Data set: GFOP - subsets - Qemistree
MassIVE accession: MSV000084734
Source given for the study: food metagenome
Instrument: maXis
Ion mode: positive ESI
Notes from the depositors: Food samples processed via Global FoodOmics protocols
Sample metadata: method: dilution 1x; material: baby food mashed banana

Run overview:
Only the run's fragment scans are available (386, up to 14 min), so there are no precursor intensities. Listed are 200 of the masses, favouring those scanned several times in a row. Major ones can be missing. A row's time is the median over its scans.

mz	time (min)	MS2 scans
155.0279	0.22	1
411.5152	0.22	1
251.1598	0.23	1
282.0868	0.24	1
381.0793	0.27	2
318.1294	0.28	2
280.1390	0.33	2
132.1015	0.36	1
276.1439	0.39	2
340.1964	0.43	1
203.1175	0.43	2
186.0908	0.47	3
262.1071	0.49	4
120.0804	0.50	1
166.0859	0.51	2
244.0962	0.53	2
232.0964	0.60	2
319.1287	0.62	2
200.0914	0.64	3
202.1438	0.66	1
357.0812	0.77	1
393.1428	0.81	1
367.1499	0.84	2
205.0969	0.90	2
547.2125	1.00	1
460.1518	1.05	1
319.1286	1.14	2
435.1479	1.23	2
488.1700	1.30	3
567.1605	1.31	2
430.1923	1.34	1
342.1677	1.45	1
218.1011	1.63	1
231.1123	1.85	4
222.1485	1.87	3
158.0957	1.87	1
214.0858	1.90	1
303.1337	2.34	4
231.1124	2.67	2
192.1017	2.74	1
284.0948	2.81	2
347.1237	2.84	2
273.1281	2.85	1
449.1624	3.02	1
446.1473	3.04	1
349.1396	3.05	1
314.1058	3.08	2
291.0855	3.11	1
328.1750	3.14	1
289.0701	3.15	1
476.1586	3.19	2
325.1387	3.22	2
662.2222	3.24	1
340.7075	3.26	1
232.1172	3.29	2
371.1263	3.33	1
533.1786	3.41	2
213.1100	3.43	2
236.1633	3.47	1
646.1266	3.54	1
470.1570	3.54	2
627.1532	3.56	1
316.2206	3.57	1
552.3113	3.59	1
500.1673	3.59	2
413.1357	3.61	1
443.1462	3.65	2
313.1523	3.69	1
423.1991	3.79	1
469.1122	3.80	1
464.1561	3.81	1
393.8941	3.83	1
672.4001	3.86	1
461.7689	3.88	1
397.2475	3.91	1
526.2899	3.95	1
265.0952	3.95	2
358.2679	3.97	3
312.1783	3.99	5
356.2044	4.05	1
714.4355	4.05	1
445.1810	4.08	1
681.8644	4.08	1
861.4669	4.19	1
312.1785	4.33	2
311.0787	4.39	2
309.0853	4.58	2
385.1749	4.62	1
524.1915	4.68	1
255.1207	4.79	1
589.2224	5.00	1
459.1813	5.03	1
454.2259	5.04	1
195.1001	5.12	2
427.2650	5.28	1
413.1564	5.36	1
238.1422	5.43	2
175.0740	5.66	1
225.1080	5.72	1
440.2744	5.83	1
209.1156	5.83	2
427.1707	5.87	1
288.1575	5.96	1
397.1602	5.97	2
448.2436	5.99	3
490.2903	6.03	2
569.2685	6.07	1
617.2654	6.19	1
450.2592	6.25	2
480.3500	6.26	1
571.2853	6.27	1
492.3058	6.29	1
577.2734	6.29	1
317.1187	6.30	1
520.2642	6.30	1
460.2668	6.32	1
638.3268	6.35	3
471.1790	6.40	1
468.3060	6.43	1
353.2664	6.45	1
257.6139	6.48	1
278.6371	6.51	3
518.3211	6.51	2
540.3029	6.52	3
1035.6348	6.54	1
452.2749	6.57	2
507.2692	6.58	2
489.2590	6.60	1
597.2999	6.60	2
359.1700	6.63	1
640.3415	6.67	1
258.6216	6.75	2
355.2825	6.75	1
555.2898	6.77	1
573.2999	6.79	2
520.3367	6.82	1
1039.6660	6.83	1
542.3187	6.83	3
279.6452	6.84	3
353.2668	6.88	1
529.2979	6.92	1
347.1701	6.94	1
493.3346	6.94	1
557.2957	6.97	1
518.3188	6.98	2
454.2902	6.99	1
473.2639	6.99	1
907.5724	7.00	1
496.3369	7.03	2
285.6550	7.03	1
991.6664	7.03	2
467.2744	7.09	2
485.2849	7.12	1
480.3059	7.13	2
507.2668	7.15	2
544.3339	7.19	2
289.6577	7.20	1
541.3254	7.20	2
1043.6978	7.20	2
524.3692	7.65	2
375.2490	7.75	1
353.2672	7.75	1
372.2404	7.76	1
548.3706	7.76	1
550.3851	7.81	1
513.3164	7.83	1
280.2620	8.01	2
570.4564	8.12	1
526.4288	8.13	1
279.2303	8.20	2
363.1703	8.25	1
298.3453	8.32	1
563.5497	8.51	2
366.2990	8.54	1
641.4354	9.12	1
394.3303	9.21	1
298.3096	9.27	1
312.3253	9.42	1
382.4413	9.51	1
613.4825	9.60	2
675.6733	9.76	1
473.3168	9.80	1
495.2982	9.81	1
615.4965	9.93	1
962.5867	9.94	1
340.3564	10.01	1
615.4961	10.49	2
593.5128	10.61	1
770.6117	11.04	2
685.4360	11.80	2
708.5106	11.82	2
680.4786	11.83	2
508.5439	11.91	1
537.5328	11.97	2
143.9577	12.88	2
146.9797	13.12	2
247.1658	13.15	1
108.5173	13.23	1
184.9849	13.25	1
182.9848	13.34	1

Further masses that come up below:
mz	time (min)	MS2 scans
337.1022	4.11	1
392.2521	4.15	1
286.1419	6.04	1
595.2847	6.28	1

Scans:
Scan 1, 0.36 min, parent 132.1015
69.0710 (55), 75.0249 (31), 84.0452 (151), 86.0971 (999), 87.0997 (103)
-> Likely Isoleucine, CCC(C)C(N)C(=O)O or a close isomer (C6H13NO2, [M+H]+). (p = 0.77). Likely class: Carboxylic acids and derivatives. This scan alone may not settle the call.
Peak assignments: 86.0971 C5H12N+ (CH2O2 lost)

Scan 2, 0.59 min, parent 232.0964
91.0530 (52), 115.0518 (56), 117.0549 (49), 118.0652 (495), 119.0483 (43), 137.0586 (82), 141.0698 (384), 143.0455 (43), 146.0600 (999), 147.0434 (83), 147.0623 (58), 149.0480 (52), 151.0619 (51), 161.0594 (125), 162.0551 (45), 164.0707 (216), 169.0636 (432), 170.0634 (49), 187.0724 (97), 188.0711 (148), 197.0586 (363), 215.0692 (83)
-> [M+H]+ of C13H13NO3; a weak lead is 1-(furan-2-yl)-1,2,3,4-tetrahydroisoquinoline-6,7-diol, Oc1cc2c(cc1O)C(c1ccco1)NCC2 or something close to it. (p = 0.51). Likely class: Tetrahydroisoquinolines.
Peak assignments: 91.0530 C7H7+; 117.0549 C5H9O3+; 118.0652 C8H8N+; 119.0483 C8H7O+; 137.0586 C8H9O2+ (C5H5NO lost); 141.0698 C11H9+ (C2H5NO3 lost); 146.0600 C9H8NO+ (C4H6O2 lost); 147.0434 C9H7O2+ (C4H7NO lost); 161.0594 C10H9O2+ (C3H5NO lost); 162.0551 C9H8NO2+ (C4H6O lost); 164.0707 C9H10NO2+ (C4H4O lost); 169.0636 C12H9O+ (CH5NO2 lost); 188.0711 C11H10NO2+ (C2H4O lost); 197.0586 C13H9O2+ (H2O + NH3 lost); 215.0692 C13H11O3+ (NH3 lost)
Ranked candidates for C13H13NO3 [M+H]+: 1-(furan-2-yl)-1,2,3,4-tetrahydroisoquinoline-6,7-diol, Oc1cc2c(cc1O)C(c1ccco1)NCC2: 34%; none of these: 66%

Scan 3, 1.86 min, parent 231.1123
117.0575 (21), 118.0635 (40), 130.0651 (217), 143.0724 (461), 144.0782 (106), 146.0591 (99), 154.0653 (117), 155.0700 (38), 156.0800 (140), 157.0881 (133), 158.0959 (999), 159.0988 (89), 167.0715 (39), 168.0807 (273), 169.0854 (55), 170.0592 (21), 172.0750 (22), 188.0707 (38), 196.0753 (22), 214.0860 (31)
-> [M+H]+ of Tetrahydroharman-3-carboxylic acid (C13H14N2O2); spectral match. CC1NC(C(=O)O)Cc2c1[nH]c1ccccc21. Compound class: Alkaloids and derivatives > Harmala alkaloids.
Peak assignments: 118.0635 C8H8N+; 130.0651 C9H8N+ indolylmethyl (quinolinium); 143.0724 C10H9N+•; 146.0591 C9H8NO+ (C4H7NO lost); 154.0653 C11H8N+ (C2H7NO2 lost); 156.0800 C11H10N+ (C2H5NO2 lost); 157.0881 C11H11N+•; 158.0959 C11H12N+ (C2H3NO2 lost); 168.0807 C12H10N+ (CH5NO2 lost); 188.0707 C11H10NO2+ (C2H5N lost); 196.0753 C13H10NO+ (H2O + NH3 lost); 214.0860 C13H12NO2+ (NH3 lost)

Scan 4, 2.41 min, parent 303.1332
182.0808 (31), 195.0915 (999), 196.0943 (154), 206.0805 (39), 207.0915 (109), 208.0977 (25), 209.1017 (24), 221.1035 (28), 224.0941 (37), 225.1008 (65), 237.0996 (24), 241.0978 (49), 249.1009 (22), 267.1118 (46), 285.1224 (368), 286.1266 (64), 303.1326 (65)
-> [M+H]+ of C16H18N2O4; best candidate, uncertain: Aspergillspin B, OCC(O)C(O)CC(O)c1nccc2c1[nH]c1ccccc12. (p = 0.63). Likely class: Harmala alkaloids.
Peak assignments: 195.0915 C13H11N2+; 207.0915 C14H11N2+; 225.1008 C14H13N2O+ (C2H6O3 lost); 267.1118 C16H15N2O2+ (2 H2O lost); 285.1224 C16H17N2O3+ (H2O lost); 303.1326 precursor
Ranked candidates for C16H18N2O4 [M+H]+: Aspergillspin B, OCC(O)C(O)CC(O)c1nccc2c1[nH]c1ccccc12: 63%; none of these: 37%

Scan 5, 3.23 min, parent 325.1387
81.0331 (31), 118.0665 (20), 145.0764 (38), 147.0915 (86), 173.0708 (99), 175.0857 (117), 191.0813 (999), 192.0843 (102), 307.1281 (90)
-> [M+H]+ of C15H20N2O6, probably Quinoxalinedione + 2Methyl +, Cc1cc2[nH]c(=O)c(=O)n(CC(O)C(O)C(O)CO)c2cc1C. (p = 0.79). Likely class: Diazanaphthalenes.
Peak assignments: 147.0915 C9H11N2+; 173.0708 C10H9N2O+; 175.0857 C10H11N2O+; 191.0813 C10H11N2O2+ (piece *n1c(=O)c(=O)[nH]c2cc(C)c(C)cc21); 307.1281 C15H19N2O5+ (H2O lost)
Ranked candidates for C15H20N2O6 [M+H]+: Quinoxalinedione + 2Methyl +, Cc1cc2[nH]c(=O)c(=O)n(CC(O)C(O)C(O)CO)c2cc1C: 79%; Cc1cc2[nH]c(=O)c(=O)[nH]c2c(CC(O)C(O)C(O)CO)c1C: 5%; none of these: 16%

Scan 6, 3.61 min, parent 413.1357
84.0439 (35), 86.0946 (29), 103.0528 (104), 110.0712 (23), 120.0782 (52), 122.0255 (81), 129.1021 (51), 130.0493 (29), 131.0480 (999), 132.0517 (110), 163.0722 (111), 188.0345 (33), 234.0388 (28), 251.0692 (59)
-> [M+H]+ of C18H24N2O7S; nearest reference COc1cc(C=CCNC(CCC(=O)NC(CS)C(=O)O)C(=O)O)ccc1O, or a close isomer.
Peak assignments: 84.0439 C4H6NO+; 103.0528 C8H7+; 122.0255 C3H8NO2S+; 130.0493 C5H8NO3+; 131.0480 C9H7O+; 188.0345 C10H6NO3+; 234.0388 C11H8NO5+

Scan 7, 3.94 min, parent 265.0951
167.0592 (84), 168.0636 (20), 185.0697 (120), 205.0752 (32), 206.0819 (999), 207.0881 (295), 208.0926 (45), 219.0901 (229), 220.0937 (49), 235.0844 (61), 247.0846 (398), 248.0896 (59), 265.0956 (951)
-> [M+H]+ of C16H12N2O2, probably Perlolyrine, OCc1ccc(-c2nccc3c2[nH]c2ccccc23)o1. (p = 0.74).
Peak assignments: 167.0592 C11H7N2+ (piece *c1nccc2c1[nH]c1ccccc12); 185.0697 C11H9N2O+ (C5H4O lost); 206.0819 C14H10N2+•; 219.0901 C15H11N2+ (CH2O2 lost); 235.0844 C15H11N2O+ (CH2O lost); 247.0846 C16H11N2O+ (H2O lost); 265.0956 precursor
Ranked candidates for C16H12N2O2 [M+H]+: Perlolyrine, OCc1ccc(-c2nccc3c2[nH]c2ccccc23)o1: 74%; none of these: 26%

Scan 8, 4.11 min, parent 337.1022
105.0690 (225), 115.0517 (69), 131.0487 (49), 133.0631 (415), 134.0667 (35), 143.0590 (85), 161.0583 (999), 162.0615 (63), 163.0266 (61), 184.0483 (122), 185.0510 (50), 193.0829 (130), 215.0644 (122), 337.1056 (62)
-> [M+Na]+ of C18H18O5; a weak lead is p-Hydroxyphenethyl trans-ferulate, COc1cc(C=CC(=O)OCCc2ccc(O)cc2)ccc1O or something close to it. This scan alone may not settle the call. (p = 0.68).
Peak assignments: 105.0690 C8H9+; 131.0487 C9H7O+; 133.0631 C9H9O+; 161.0583 C10H9O2+; 184.0483 C10H9NaO2+•; 337.1056 precursor
Ranked candidates for C18H18O5 [M+Na]+: p-Hydroxyphenethyl trans-ferulate, COc1cc(C=CC(=O)OCCc2ccc(O)cc2)ccc1O: 10%; none of these: 90%

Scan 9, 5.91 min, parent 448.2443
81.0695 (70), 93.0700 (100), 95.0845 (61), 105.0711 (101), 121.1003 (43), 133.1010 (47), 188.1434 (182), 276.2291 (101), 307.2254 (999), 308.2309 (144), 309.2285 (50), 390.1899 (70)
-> Level 3: LPE 16:3 | C21H38NO7P | [M+H]+. The chain is known only by its carbons and double bonds.
Peak assignments: 81.0695 C6H9+; 93.0700 C7H9+; 95.0845 C7H11+; 121.1003 C9H13+; 133.1010 C10H13+; 188.1434 C13H18N+; 276.2291 C18H30NO+; 307.2254 C19H31O3+

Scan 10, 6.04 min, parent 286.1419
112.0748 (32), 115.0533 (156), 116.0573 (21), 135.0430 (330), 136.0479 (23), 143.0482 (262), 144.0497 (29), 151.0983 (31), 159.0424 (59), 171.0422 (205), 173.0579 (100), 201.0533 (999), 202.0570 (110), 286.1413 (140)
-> [M+H]+, C17H19NO3, O=C(C=CC=Cc1ccc2c(c1)OCO2)N1CCCCC1, Piperine [level 2]. Class: Alkaloids and derivatives.
Peak assignments: 112.0748 C6H10NO+ (piece *C(=O)N1CCCCC1); 115.0533 C9H7+; 135.0430 C8H7O2+; 143.0482 C10H7O+; 159.0424 C10H7O2+; 171.0422 C11H7O2+; 173.0579 C11H9O2+ (piece *C=CC=Cc1ccc2c(c1)OCO2); 201.0533 C12H9O3+ (piece *C(=O)C=CC=Cc1ccc2c(c1)OCO2); 286.1413 precursor

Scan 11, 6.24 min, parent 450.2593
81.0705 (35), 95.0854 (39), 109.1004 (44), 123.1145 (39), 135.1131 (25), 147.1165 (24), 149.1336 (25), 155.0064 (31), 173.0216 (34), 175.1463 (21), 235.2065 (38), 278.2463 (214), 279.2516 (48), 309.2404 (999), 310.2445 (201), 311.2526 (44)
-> [M+H]+ of LPE 16:2, C21H40NO7P (rule-based lipid annotation). Double-bond position and branching are not determined.
Peak assignments: 109.1004 C8H13+; 278.2463 C18H32NO+; 309.2404 C19H33O3+

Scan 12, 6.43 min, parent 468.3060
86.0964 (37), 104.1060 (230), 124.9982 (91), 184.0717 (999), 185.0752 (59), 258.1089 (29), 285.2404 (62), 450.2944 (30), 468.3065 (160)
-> lysophosphatidylcholine; LPC 14:0; C22H46NO7P; [M+H]+.
Peak assignments: 104.1060 C5H14NO+; 124.9982 C2H6O4P+; 184.0717 C5H15NO4P+; 285.2404 C17H33O3+; 468.3065 precursor

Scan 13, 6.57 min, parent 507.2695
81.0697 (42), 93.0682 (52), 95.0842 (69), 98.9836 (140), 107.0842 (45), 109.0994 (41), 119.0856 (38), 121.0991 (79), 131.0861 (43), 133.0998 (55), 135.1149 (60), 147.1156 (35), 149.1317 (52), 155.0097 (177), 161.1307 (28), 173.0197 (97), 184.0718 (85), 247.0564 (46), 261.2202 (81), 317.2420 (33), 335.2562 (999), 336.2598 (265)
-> Probably LPG 18:3, C24H43O9P, as [M+H]+. (p = 0.75).
Peak assignments: 81.0697 C6H9+; 93.0682 C7H9+; 95.0842 C7H11+; 98.9836 H4O4P+; 107.0842 C8H11+; 133.0998 C10H13+; 149.1317 C11H17+; 155.0097 C3H8O5P+; 173.0197 C3H10O6P+; 247.0564 C6H16O8P+; 261.2202 C18H29O+; 335.2562 C21H35O3+

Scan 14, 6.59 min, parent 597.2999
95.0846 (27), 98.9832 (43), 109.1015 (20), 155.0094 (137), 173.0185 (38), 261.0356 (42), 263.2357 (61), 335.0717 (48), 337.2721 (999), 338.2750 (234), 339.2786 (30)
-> Tentatively the lipid LPI 18:2 (C27H49O12P, [M+H]+). (p = 0.67).
Peak assignments: 98.9832 H4O4P+; 155.0094 C3H8O5P+; 261.0356 C6H14O9P+; 263.2357 C18H31O+; 335.0717 C9H20O11P+; 337.2721 C21H37O3+

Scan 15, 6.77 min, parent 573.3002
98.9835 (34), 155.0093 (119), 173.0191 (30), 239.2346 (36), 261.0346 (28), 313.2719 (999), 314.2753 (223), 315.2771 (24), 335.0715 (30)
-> Probably LPI 16:0, C25H49O12P, as [M+H]+. (p = 0.90).
Peak assignments: 155.0093 C3H8O5P+; 313.2719 C19H37O3+

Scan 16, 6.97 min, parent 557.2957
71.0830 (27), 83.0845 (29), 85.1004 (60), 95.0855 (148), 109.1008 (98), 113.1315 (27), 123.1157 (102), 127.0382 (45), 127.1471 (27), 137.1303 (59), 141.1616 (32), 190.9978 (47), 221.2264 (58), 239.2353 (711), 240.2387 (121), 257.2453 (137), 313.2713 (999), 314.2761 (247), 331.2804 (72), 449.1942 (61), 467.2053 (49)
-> Tentatively the lipid SQMG 16:0 (C25H48O11S, [M+H]+). (p = 0.65).
Peak assignments: 85.1004 C6H13+; 95.0855 C7H11+; 109.1008 C8H13+; 123.1157 C9H15+; 127.0382 C6H7O3+; 221.2264 C16H29+; 239.2353 C16H31O+; 257.2453 C16H33O2+; 313.2713 C19H37O3+; 331.2804 C19H39O4+

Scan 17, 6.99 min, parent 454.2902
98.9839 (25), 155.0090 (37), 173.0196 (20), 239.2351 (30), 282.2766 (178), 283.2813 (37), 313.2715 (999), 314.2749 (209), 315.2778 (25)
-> Level 3: LPE 16:0 | C21H44NO7P | [M+H]+.
Peak assignments: 282.2766 C18H36NO+; 313.2715 C19H37O3+

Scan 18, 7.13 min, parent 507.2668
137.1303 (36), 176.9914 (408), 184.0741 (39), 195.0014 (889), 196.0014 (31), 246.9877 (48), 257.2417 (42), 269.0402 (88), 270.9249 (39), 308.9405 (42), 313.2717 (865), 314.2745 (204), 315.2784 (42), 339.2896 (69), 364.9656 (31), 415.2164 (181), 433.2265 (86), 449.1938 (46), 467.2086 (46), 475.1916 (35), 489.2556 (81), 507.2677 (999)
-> Probably LPG 16:0, C22H45O9P, as [M+Na]+. (p = 0.89).
Peak assignments: 176.9914 C3H7NaO5P+; 195.0014 C3H9NaO6P+; 313.2717 C19H37O3+; 339.2896 C21H39O3+; 489.2556 C22H43NaO8P+ (H2O lost); 507.2677 precursor

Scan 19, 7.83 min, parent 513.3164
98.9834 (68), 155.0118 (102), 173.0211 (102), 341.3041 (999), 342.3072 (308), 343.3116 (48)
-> Probably LPG 18:0, C24H49O9P, as [M+H]+. (p = 0.76).
Peak assignments: 98.9834 H4O4P+; 173.0211 C3H10O6P+; 341.3041 C21H41O3+

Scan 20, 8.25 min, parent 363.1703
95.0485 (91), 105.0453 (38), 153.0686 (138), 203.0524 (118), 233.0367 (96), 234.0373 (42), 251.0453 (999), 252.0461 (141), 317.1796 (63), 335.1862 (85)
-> [M+H]+ of C20H27O4P, probably 2-Ethylhexyl diphenyl phosphate, CCCCC(CC)COP(=O)(Oc1ccccc1)Oc1ccccc1. (p = 0.85). Likely class: Organic phosphoric acids and derivatives.
Peak assignments: 95.0485 C6H7O+ (piece *Oc1ccccc1); 153.0686 C12H9+; 233.0367 C12H10O3P+ (piece *P(=O)(Oc1ccccc1)Oc1ccccc1); 251.0453 C12H12O4P+ (piece *OP(=O)(Oc1ccccc1)Oc1ccccc1)
Ranked candidates for C20H27O4P [M+H]+: 2-Ethylhexyl diphenyl phosphate, CCCCC(CC)COP(=O)(Oc1ccccc1)Oc1ccccc1: 85%; octyl diphenyl phosphate, CCCCCCCCOP(=O)(Oc1ccccc1)Oc1ccccc1: 4%; none of these: 11%

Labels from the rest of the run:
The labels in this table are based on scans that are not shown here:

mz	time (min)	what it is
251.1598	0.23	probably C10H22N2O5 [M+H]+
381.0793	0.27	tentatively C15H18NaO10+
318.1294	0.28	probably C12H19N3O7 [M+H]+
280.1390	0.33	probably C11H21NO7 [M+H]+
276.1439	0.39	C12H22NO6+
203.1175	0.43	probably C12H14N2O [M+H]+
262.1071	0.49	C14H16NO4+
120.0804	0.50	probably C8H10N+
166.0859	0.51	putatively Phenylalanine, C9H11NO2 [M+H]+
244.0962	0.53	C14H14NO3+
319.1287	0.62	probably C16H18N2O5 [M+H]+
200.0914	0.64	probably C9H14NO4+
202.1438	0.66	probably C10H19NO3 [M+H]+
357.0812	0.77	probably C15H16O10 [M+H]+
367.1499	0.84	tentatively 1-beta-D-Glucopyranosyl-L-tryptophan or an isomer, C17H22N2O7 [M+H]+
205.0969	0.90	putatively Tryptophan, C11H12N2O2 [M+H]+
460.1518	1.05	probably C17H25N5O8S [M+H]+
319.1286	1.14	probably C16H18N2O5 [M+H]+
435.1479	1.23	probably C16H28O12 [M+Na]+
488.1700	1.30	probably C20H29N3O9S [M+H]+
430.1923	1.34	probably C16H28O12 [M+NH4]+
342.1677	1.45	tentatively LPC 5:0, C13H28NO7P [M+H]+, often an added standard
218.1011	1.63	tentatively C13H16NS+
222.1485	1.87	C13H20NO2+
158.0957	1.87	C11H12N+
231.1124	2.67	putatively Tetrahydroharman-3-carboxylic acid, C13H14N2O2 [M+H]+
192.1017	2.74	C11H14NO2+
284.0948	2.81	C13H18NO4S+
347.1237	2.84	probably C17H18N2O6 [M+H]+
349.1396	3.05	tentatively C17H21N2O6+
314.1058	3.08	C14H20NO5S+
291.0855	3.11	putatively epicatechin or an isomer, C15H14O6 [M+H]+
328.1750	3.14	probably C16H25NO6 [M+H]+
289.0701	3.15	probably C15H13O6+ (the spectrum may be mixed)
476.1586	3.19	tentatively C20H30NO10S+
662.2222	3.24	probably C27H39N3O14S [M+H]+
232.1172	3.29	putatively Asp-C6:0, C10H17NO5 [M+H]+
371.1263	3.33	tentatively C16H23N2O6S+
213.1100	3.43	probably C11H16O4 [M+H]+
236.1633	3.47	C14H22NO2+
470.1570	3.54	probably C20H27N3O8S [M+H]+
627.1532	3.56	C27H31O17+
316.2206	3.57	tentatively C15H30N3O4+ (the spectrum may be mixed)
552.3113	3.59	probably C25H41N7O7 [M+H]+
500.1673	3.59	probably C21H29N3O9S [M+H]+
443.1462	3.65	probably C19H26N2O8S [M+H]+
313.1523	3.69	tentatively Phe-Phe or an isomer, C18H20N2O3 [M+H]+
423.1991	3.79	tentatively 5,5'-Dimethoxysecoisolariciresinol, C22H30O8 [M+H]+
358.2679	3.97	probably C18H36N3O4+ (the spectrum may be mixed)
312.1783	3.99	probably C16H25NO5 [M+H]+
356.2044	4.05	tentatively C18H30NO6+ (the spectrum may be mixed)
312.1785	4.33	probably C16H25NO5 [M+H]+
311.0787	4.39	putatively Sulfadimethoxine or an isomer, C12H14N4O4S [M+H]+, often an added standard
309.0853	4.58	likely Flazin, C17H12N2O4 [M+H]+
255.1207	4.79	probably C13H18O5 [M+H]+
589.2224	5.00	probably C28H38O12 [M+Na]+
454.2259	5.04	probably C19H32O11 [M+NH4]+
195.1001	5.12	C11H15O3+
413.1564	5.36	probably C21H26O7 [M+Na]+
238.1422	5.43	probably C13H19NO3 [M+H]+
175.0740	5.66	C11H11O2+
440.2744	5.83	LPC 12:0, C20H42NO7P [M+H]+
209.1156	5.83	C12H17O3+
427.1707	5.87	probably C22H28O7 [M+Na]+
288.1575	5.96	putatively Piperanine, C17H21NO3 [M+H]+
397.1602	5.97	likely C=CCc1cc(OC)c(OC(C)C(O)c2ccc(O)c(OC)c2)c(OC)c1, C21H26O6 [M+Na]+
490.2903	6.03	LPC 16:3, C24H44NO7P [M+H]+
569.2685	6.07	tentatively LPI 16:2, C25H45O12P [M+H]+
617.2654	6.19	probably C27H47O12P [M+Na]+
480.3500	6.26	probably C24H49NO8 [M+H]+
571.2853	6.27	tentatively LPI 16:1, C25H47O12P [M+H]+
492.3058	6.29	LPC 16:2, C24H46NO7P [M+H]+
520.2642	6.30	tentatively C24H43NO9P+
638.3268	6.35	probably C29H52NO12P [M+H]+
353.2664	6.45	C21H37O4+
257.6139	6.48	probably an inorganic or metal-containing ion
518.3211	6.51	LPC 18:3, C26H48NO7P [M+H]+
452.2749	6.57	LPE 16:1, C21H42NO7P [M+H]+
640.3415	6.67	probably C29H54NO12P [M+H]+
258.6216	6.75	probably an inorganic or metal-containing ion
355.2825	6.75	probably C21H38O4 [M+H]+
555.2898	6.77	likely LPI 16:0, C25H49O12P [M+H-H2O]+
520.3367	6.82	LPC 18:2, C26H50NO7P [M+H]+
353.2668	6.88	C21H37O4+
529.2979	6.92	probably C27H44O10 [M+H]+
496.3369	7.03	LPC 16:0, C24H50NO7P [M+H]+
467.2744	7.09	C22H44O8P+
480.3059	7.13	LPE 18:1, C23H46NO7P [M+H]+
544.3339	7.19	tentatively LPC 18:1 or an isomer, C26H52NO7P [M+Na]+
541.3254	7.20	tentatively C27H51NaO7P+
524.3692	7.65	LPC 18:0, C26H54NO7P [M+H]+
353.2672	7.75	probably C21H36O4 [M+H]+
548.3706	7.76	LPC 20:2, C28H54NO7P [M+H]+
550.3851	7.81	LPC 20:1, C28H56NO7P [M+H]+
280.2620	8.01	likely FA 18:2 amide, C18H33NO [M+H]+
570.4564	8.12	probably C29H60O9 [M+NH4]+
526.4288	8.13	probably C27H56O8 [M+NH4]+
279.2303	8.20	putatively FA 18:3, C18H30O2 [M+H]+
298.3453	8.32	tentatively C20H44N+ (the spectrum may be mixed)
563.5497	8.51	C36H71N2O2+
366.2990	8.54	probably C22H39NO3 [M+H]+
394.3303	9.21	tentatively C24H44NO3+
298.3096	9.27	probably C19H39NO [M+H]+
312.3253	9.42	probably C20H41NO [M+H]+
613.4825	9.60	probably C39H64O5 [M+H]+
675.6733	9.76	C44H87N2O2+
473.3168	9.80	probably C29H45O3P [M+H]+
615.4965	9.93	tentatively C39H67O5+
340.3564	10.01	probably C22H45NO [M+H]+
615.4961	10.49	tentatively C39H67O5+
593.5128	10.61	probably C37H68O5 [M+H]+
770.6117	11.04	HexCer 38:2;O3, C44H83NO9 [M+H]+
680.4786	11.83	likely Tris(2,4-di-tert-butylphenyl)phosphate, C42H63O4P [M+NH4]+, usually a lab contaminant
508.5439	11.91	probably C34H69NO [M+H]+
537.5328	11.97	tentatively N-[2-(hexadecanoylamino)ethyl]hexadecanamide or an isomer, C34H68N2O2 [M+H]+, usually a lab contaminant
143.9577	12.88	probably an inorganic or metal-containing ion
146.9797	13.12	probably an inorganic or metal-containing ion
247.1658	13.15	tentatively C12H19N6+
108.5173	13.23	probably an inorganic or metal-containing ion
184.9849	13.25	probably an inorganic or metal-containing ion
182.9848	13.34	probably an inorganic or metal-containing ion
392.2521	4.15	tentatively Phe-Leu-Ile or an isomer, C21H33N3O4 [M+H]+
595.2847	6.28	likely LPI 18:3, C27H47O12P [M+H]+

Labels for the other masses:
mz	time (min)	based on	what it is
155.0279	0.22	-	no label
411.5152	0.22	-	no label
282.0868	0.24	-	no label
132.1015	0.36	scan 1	likely Isoleucine or an isomer, C6H13NO2 [M+H]+
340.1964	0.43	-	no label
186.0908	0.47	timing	probably [M+H-NH3]+ of the molecule that gives 203.1175 (C12H14N2O)
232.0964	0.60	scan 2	tentatively 1-(furan-2-yl)-1,2,3,4-tetrahydroisoquinoline-6,7-diol or an isomer, C13H13NO3 [M+H]+
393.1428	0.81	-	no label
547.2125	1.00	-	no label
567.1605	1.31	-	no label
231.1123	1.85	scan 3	putatively Tetrahydroharman-3-carboxylic acid, C13H14N2O2 [M+H]+
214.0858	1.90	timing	probably [M+H-NH3]+ of the molecule that gives 231.1123 (putatively Tetrahydroharman-3-carboxylic acid)
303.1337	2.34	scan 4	tentatively Aspergillspin B, C16H18N2O4 [M+H]+
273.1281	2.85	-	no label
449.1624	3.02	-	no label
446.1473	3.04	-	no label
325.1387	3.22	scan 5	likely Quinoxalinedione + 2Methyl +, C15H20N2O6 [M+H]+
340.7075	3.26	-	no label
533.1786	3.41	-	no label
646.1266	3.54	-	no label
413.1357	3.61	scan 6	tentatively COc1cc(C=CCNC(CCC(=O)NC(CS)C(=O)O)C(=O)O)ccc1O or an isomer, C18H24N2O7S [M+H]+
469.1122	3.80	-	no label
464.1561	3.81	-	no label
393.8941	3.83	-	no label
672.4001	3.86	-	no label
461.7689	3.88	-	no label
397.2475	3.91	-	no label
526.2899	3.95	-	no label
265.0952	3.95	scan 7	likely Perlolyrine, C16H12N2O2 [M+H]+
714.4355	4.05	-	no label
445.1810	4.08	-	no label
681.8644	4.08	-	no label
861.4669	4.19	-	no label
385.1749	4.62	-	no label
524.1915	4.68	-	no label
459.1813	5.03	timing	probably [M+Na]+ of the molecule that gives 454.2259 (C19H32O11)
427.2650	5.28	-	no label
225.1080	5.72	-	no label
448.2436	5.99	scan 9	LPE 16:3, C21H38NO7P [M+H]+
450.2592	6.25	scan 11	LPE 16:2, C21H40NO7P [M+H]+
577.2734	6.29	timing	probably [M+H-H2O]+ of the molecule that gives 595.2847 (likely LPI 18:3)
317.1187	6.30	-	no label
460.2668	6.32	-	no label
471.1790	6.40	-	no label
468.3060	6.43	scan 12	LPC 14:0, C22H46NO7P [M+H]+
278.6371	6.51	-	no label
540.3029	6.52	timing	probably [M+Na]+ of the molecule that gives 518.3211 (LPC 18:3)
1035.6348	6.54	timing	probably [2M+H]+ of the molecule that gives 518.3211 (LPC 18:3)
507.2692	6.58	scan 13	likely LPG 18:3, C24H43O9P [M+H]+
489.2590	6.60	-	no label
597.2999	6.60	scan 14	tentatively LPI 18:2, C27H49O12P [M+H]+
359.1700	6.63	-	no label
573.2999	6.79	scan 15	likely LPI 16:0, C25H49O12P [M+H]+
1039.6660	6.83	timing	probably [2M+H]+ of the molecule that gives 520.3367 (LPC 18:2)
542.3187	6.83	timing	probably [M+Na]+ of the molecule that gives 520.3367 (LPC 18:2)
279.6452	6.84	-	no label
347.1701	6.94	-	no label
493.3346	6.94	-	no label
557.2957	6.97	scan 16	tentatively SQMG 16:0, C25H48O11S [M+H]+
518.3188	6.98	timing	probably [M+Na]+ of the molecule that gives 496.3369 (LPC 16:0)
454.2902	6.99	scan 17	LPE 16:0, C21H44NO7P [M+H]+
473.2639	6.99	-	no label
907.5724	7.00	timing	probably [2M+H]+ of the molecule that gives 454.2902 (LPE 16:0)
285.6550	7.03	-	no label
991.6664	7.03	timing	probably [2M+H]+ of the molecule that gives 496.3369 (LPC 16:0)
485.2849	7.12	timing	probably [M+H]+ of the molecule that gives 507.2668 (likely LPG 16:0)
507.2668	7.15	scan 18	likely LPG 16:0, C22H45O9P [M+Na]+
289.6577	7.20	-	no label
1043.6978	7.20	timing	probably [2M+H]+ of the molecule that gives 544.3339 (tentatively LPC 18:1 or an isomer)
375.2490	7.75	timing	probably [M+Na]+ of the molecule that gives 353.2672 (C21H36O4)
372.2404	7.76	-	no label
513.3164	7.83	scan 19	likely LPG 18:0, C24H49O9P [M+H]+
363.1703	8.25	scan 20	likely 2-Ethylhexyl diphenyl phosphate, C20H27O4P [M+H]+, usually a lab contaminant
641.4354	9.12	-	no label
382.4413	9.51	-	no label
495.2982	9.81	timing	probably [M+Na]+ of the molecule that gives 473.3168 (C29H45O3P)
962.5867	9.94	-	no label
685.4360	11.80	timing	probably [M+Na]+ of the molecule that gives 680.4786 (likely Tris(2,4-di-tert-butylphenyl)phosphate), usually a lab contaminant
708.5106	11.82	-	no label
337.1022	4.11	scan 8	tentatively p-Hydroxyphenethyl trans-ferulate or an isomer, C18H18O5 [M+Na]+
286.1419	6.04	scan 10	putatively Piperine, C17H19NO3 [M+H]+

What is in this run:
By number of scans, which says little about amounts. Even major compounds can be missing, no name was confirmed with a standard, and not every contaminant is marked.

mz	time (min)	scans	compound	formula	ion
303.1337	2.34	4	tentatively Aspergillspin B	C16H18N2O4	[M+H]+
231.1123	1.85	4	putatively Tetrahydroharman-3-carboxylic acid	C13H14N2O2	[M+H]+
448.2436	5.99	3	LPE 16:3	C21H38NO7P	[M+H]+
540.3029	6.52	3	LPC 18:3	C26H48NO7P	probably [M+Na]+
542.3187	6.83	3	LPC 18:2	C26H50NO7P	probably [M+Na]+
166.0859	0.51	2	putatively Phenylalanine	C9H11NO2	[M+H]+
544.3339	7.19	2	tentatively LPC 18:1 or an isomer	C26H52NO7P	[M+Na]+
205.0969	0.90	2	putatively Tryptophan	C11H12N2O2	[M+H]+
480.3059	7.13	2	LPE 18:1	C23H46NO7P	[M+H]+
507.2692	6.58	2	likely LPG 18:3	C24H43O9P	[M+H]+
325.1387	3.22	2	likely Quinoxalinedione + 2Methyl +	C15H20N2O6	[M+H]+
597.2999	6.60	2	tentatively LPI 18:2	C27H49O12P	[M+H]+
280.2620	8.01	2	likely FA 18:2 amide	C18H33NO	[M+H]+
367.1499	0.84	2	tentatively 1-beta-D-Glucopyranosyl-L-tryptophan or an isomer	C17H22N2O7	[M+H]+
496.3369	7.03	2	LPC 16:0	C24H50NO7P	[M+H]+
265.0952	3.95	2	likely Perlolyrine	C16H12N2O2	[M+H]+
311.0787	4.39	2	putatively Sulfadimethoxine or an isomer, often an added standard	C12H14N4O4S	[M+H]+
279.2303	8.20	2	putatively FA 18:3	C18H30O2	[M+H]+
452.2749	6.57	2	LPE 16:1	C21H42NO7P	[M+H]+
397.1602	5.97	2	likely C=CCc1cc(OC)c(OC(C)C(O)c2ccc(O)c(OC)c2)c(OC)c1	C21H26O6	[M+Na]+
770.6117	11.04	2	HexCer 38:2;O3	C44H83NO9	[M+H]+
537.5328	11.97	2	tentatively N-[2-(hexadecanoylamino)ethyl]hexadecanamide or an isomer, usually a lab contaminant	C34H68N2O2	[M+H]+
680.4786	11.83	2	likely Tris(2,4-di-tert-butylphenyl)phosphate, usually a lab contaminant	C42H63O4P	[M+NH4]+
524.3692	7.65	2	LPC 18:0	C26H54NO7P	[M+H]+
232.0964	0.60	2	tentatively 1-(furan-2-yl)-1,2,3,4-tetrahydroisoquinoline-6,7-diol or an isomer	C13H13NO3	[M+H]+
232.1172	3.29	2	putatively Asp-C6:0	C10H17NO5	[M+H]+
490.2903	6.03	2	LPC 16:3	C24H44NO7P	[M+H]+
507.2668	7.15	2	likely LPG 16:0	C22H45O9P	[M+Na]+
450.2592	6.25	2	LPE 16:2	C21H40NO7P	[M+H]+
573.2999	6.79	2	likely LPI 16:0	C25H49O12P	[M+H]+
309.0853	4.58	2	likely Flazin	C17H12N2O4	[M+H]+
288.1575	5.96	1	putatively Piperanine	C17H21NO3	[M+H]+
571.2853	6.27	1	tentatively LPI 16:1	C25H47O12P	[M+H]+
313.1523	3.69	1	tentatively Phe-Phe or an isomer	C18H20N2O3	[M+H]+
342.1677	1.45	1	tentatively LPC 5:0, often an added standard	C13H28NO7P	[M+H]+
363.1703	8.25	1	likely 2-Ethylhexyl diphenyl phosphate, usually a lab contaminant	C20H27O4P	[M+H]+
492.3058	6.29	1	LPC 16:2	C24H46NO7P	[M+H]+
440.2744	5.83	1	LPC 12:0	C20H42NO7P	[M+H]+
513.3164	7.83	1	likely LPG 18:0	C24H49O9P	[M+H]+
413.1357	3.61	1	tentatively COc1cc(C=CCNC(CCC(=O)NC(CS)C(=O)O)C(=O)O)ccc1O or an isomer	C18H24N2O7S	[M+H]+
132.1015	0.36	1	likely Isoleucine or an isomer	C6H13NO2	[M+H]+
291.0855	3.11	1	putatively epicatechin or an isomer	C15H14O6	[M+H]+
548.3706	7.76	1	LPC 20:2	C28H54NO7P	[M+H]+
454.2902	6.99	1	LPE 16:0	C21H44NO7P	[M+H]+
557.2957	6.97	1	tentatively SQMG 16:0	C25H48O11S	[M+H]+
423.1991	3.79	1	tentatively 5,5'-Dimethoxysecoisolariciresinol	C22H30O8	[M+H]+
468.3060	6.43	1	LPC 14:0	C22H46NO7P	[M+H]+
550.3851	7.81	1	LPC 20:1	C28H56NO7P	[M+H]+
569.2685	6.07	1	tentatively LPI 16:2	C25H45O12P	[M+H]+
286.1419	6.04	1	putatively Piperine	C17H19NO3	[M+H]+
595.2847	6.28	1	likely LPI 18:3	C27H47O12P	[M+H]+
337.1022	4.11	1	tentatively p-Hydroxyphenethyl trans-ferulate or an isomer	C18H18O5	[M+Na]+
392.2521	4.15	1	tentatively Phe-Leu-Ile or an isomer	C21H33N3O4	[M+H]+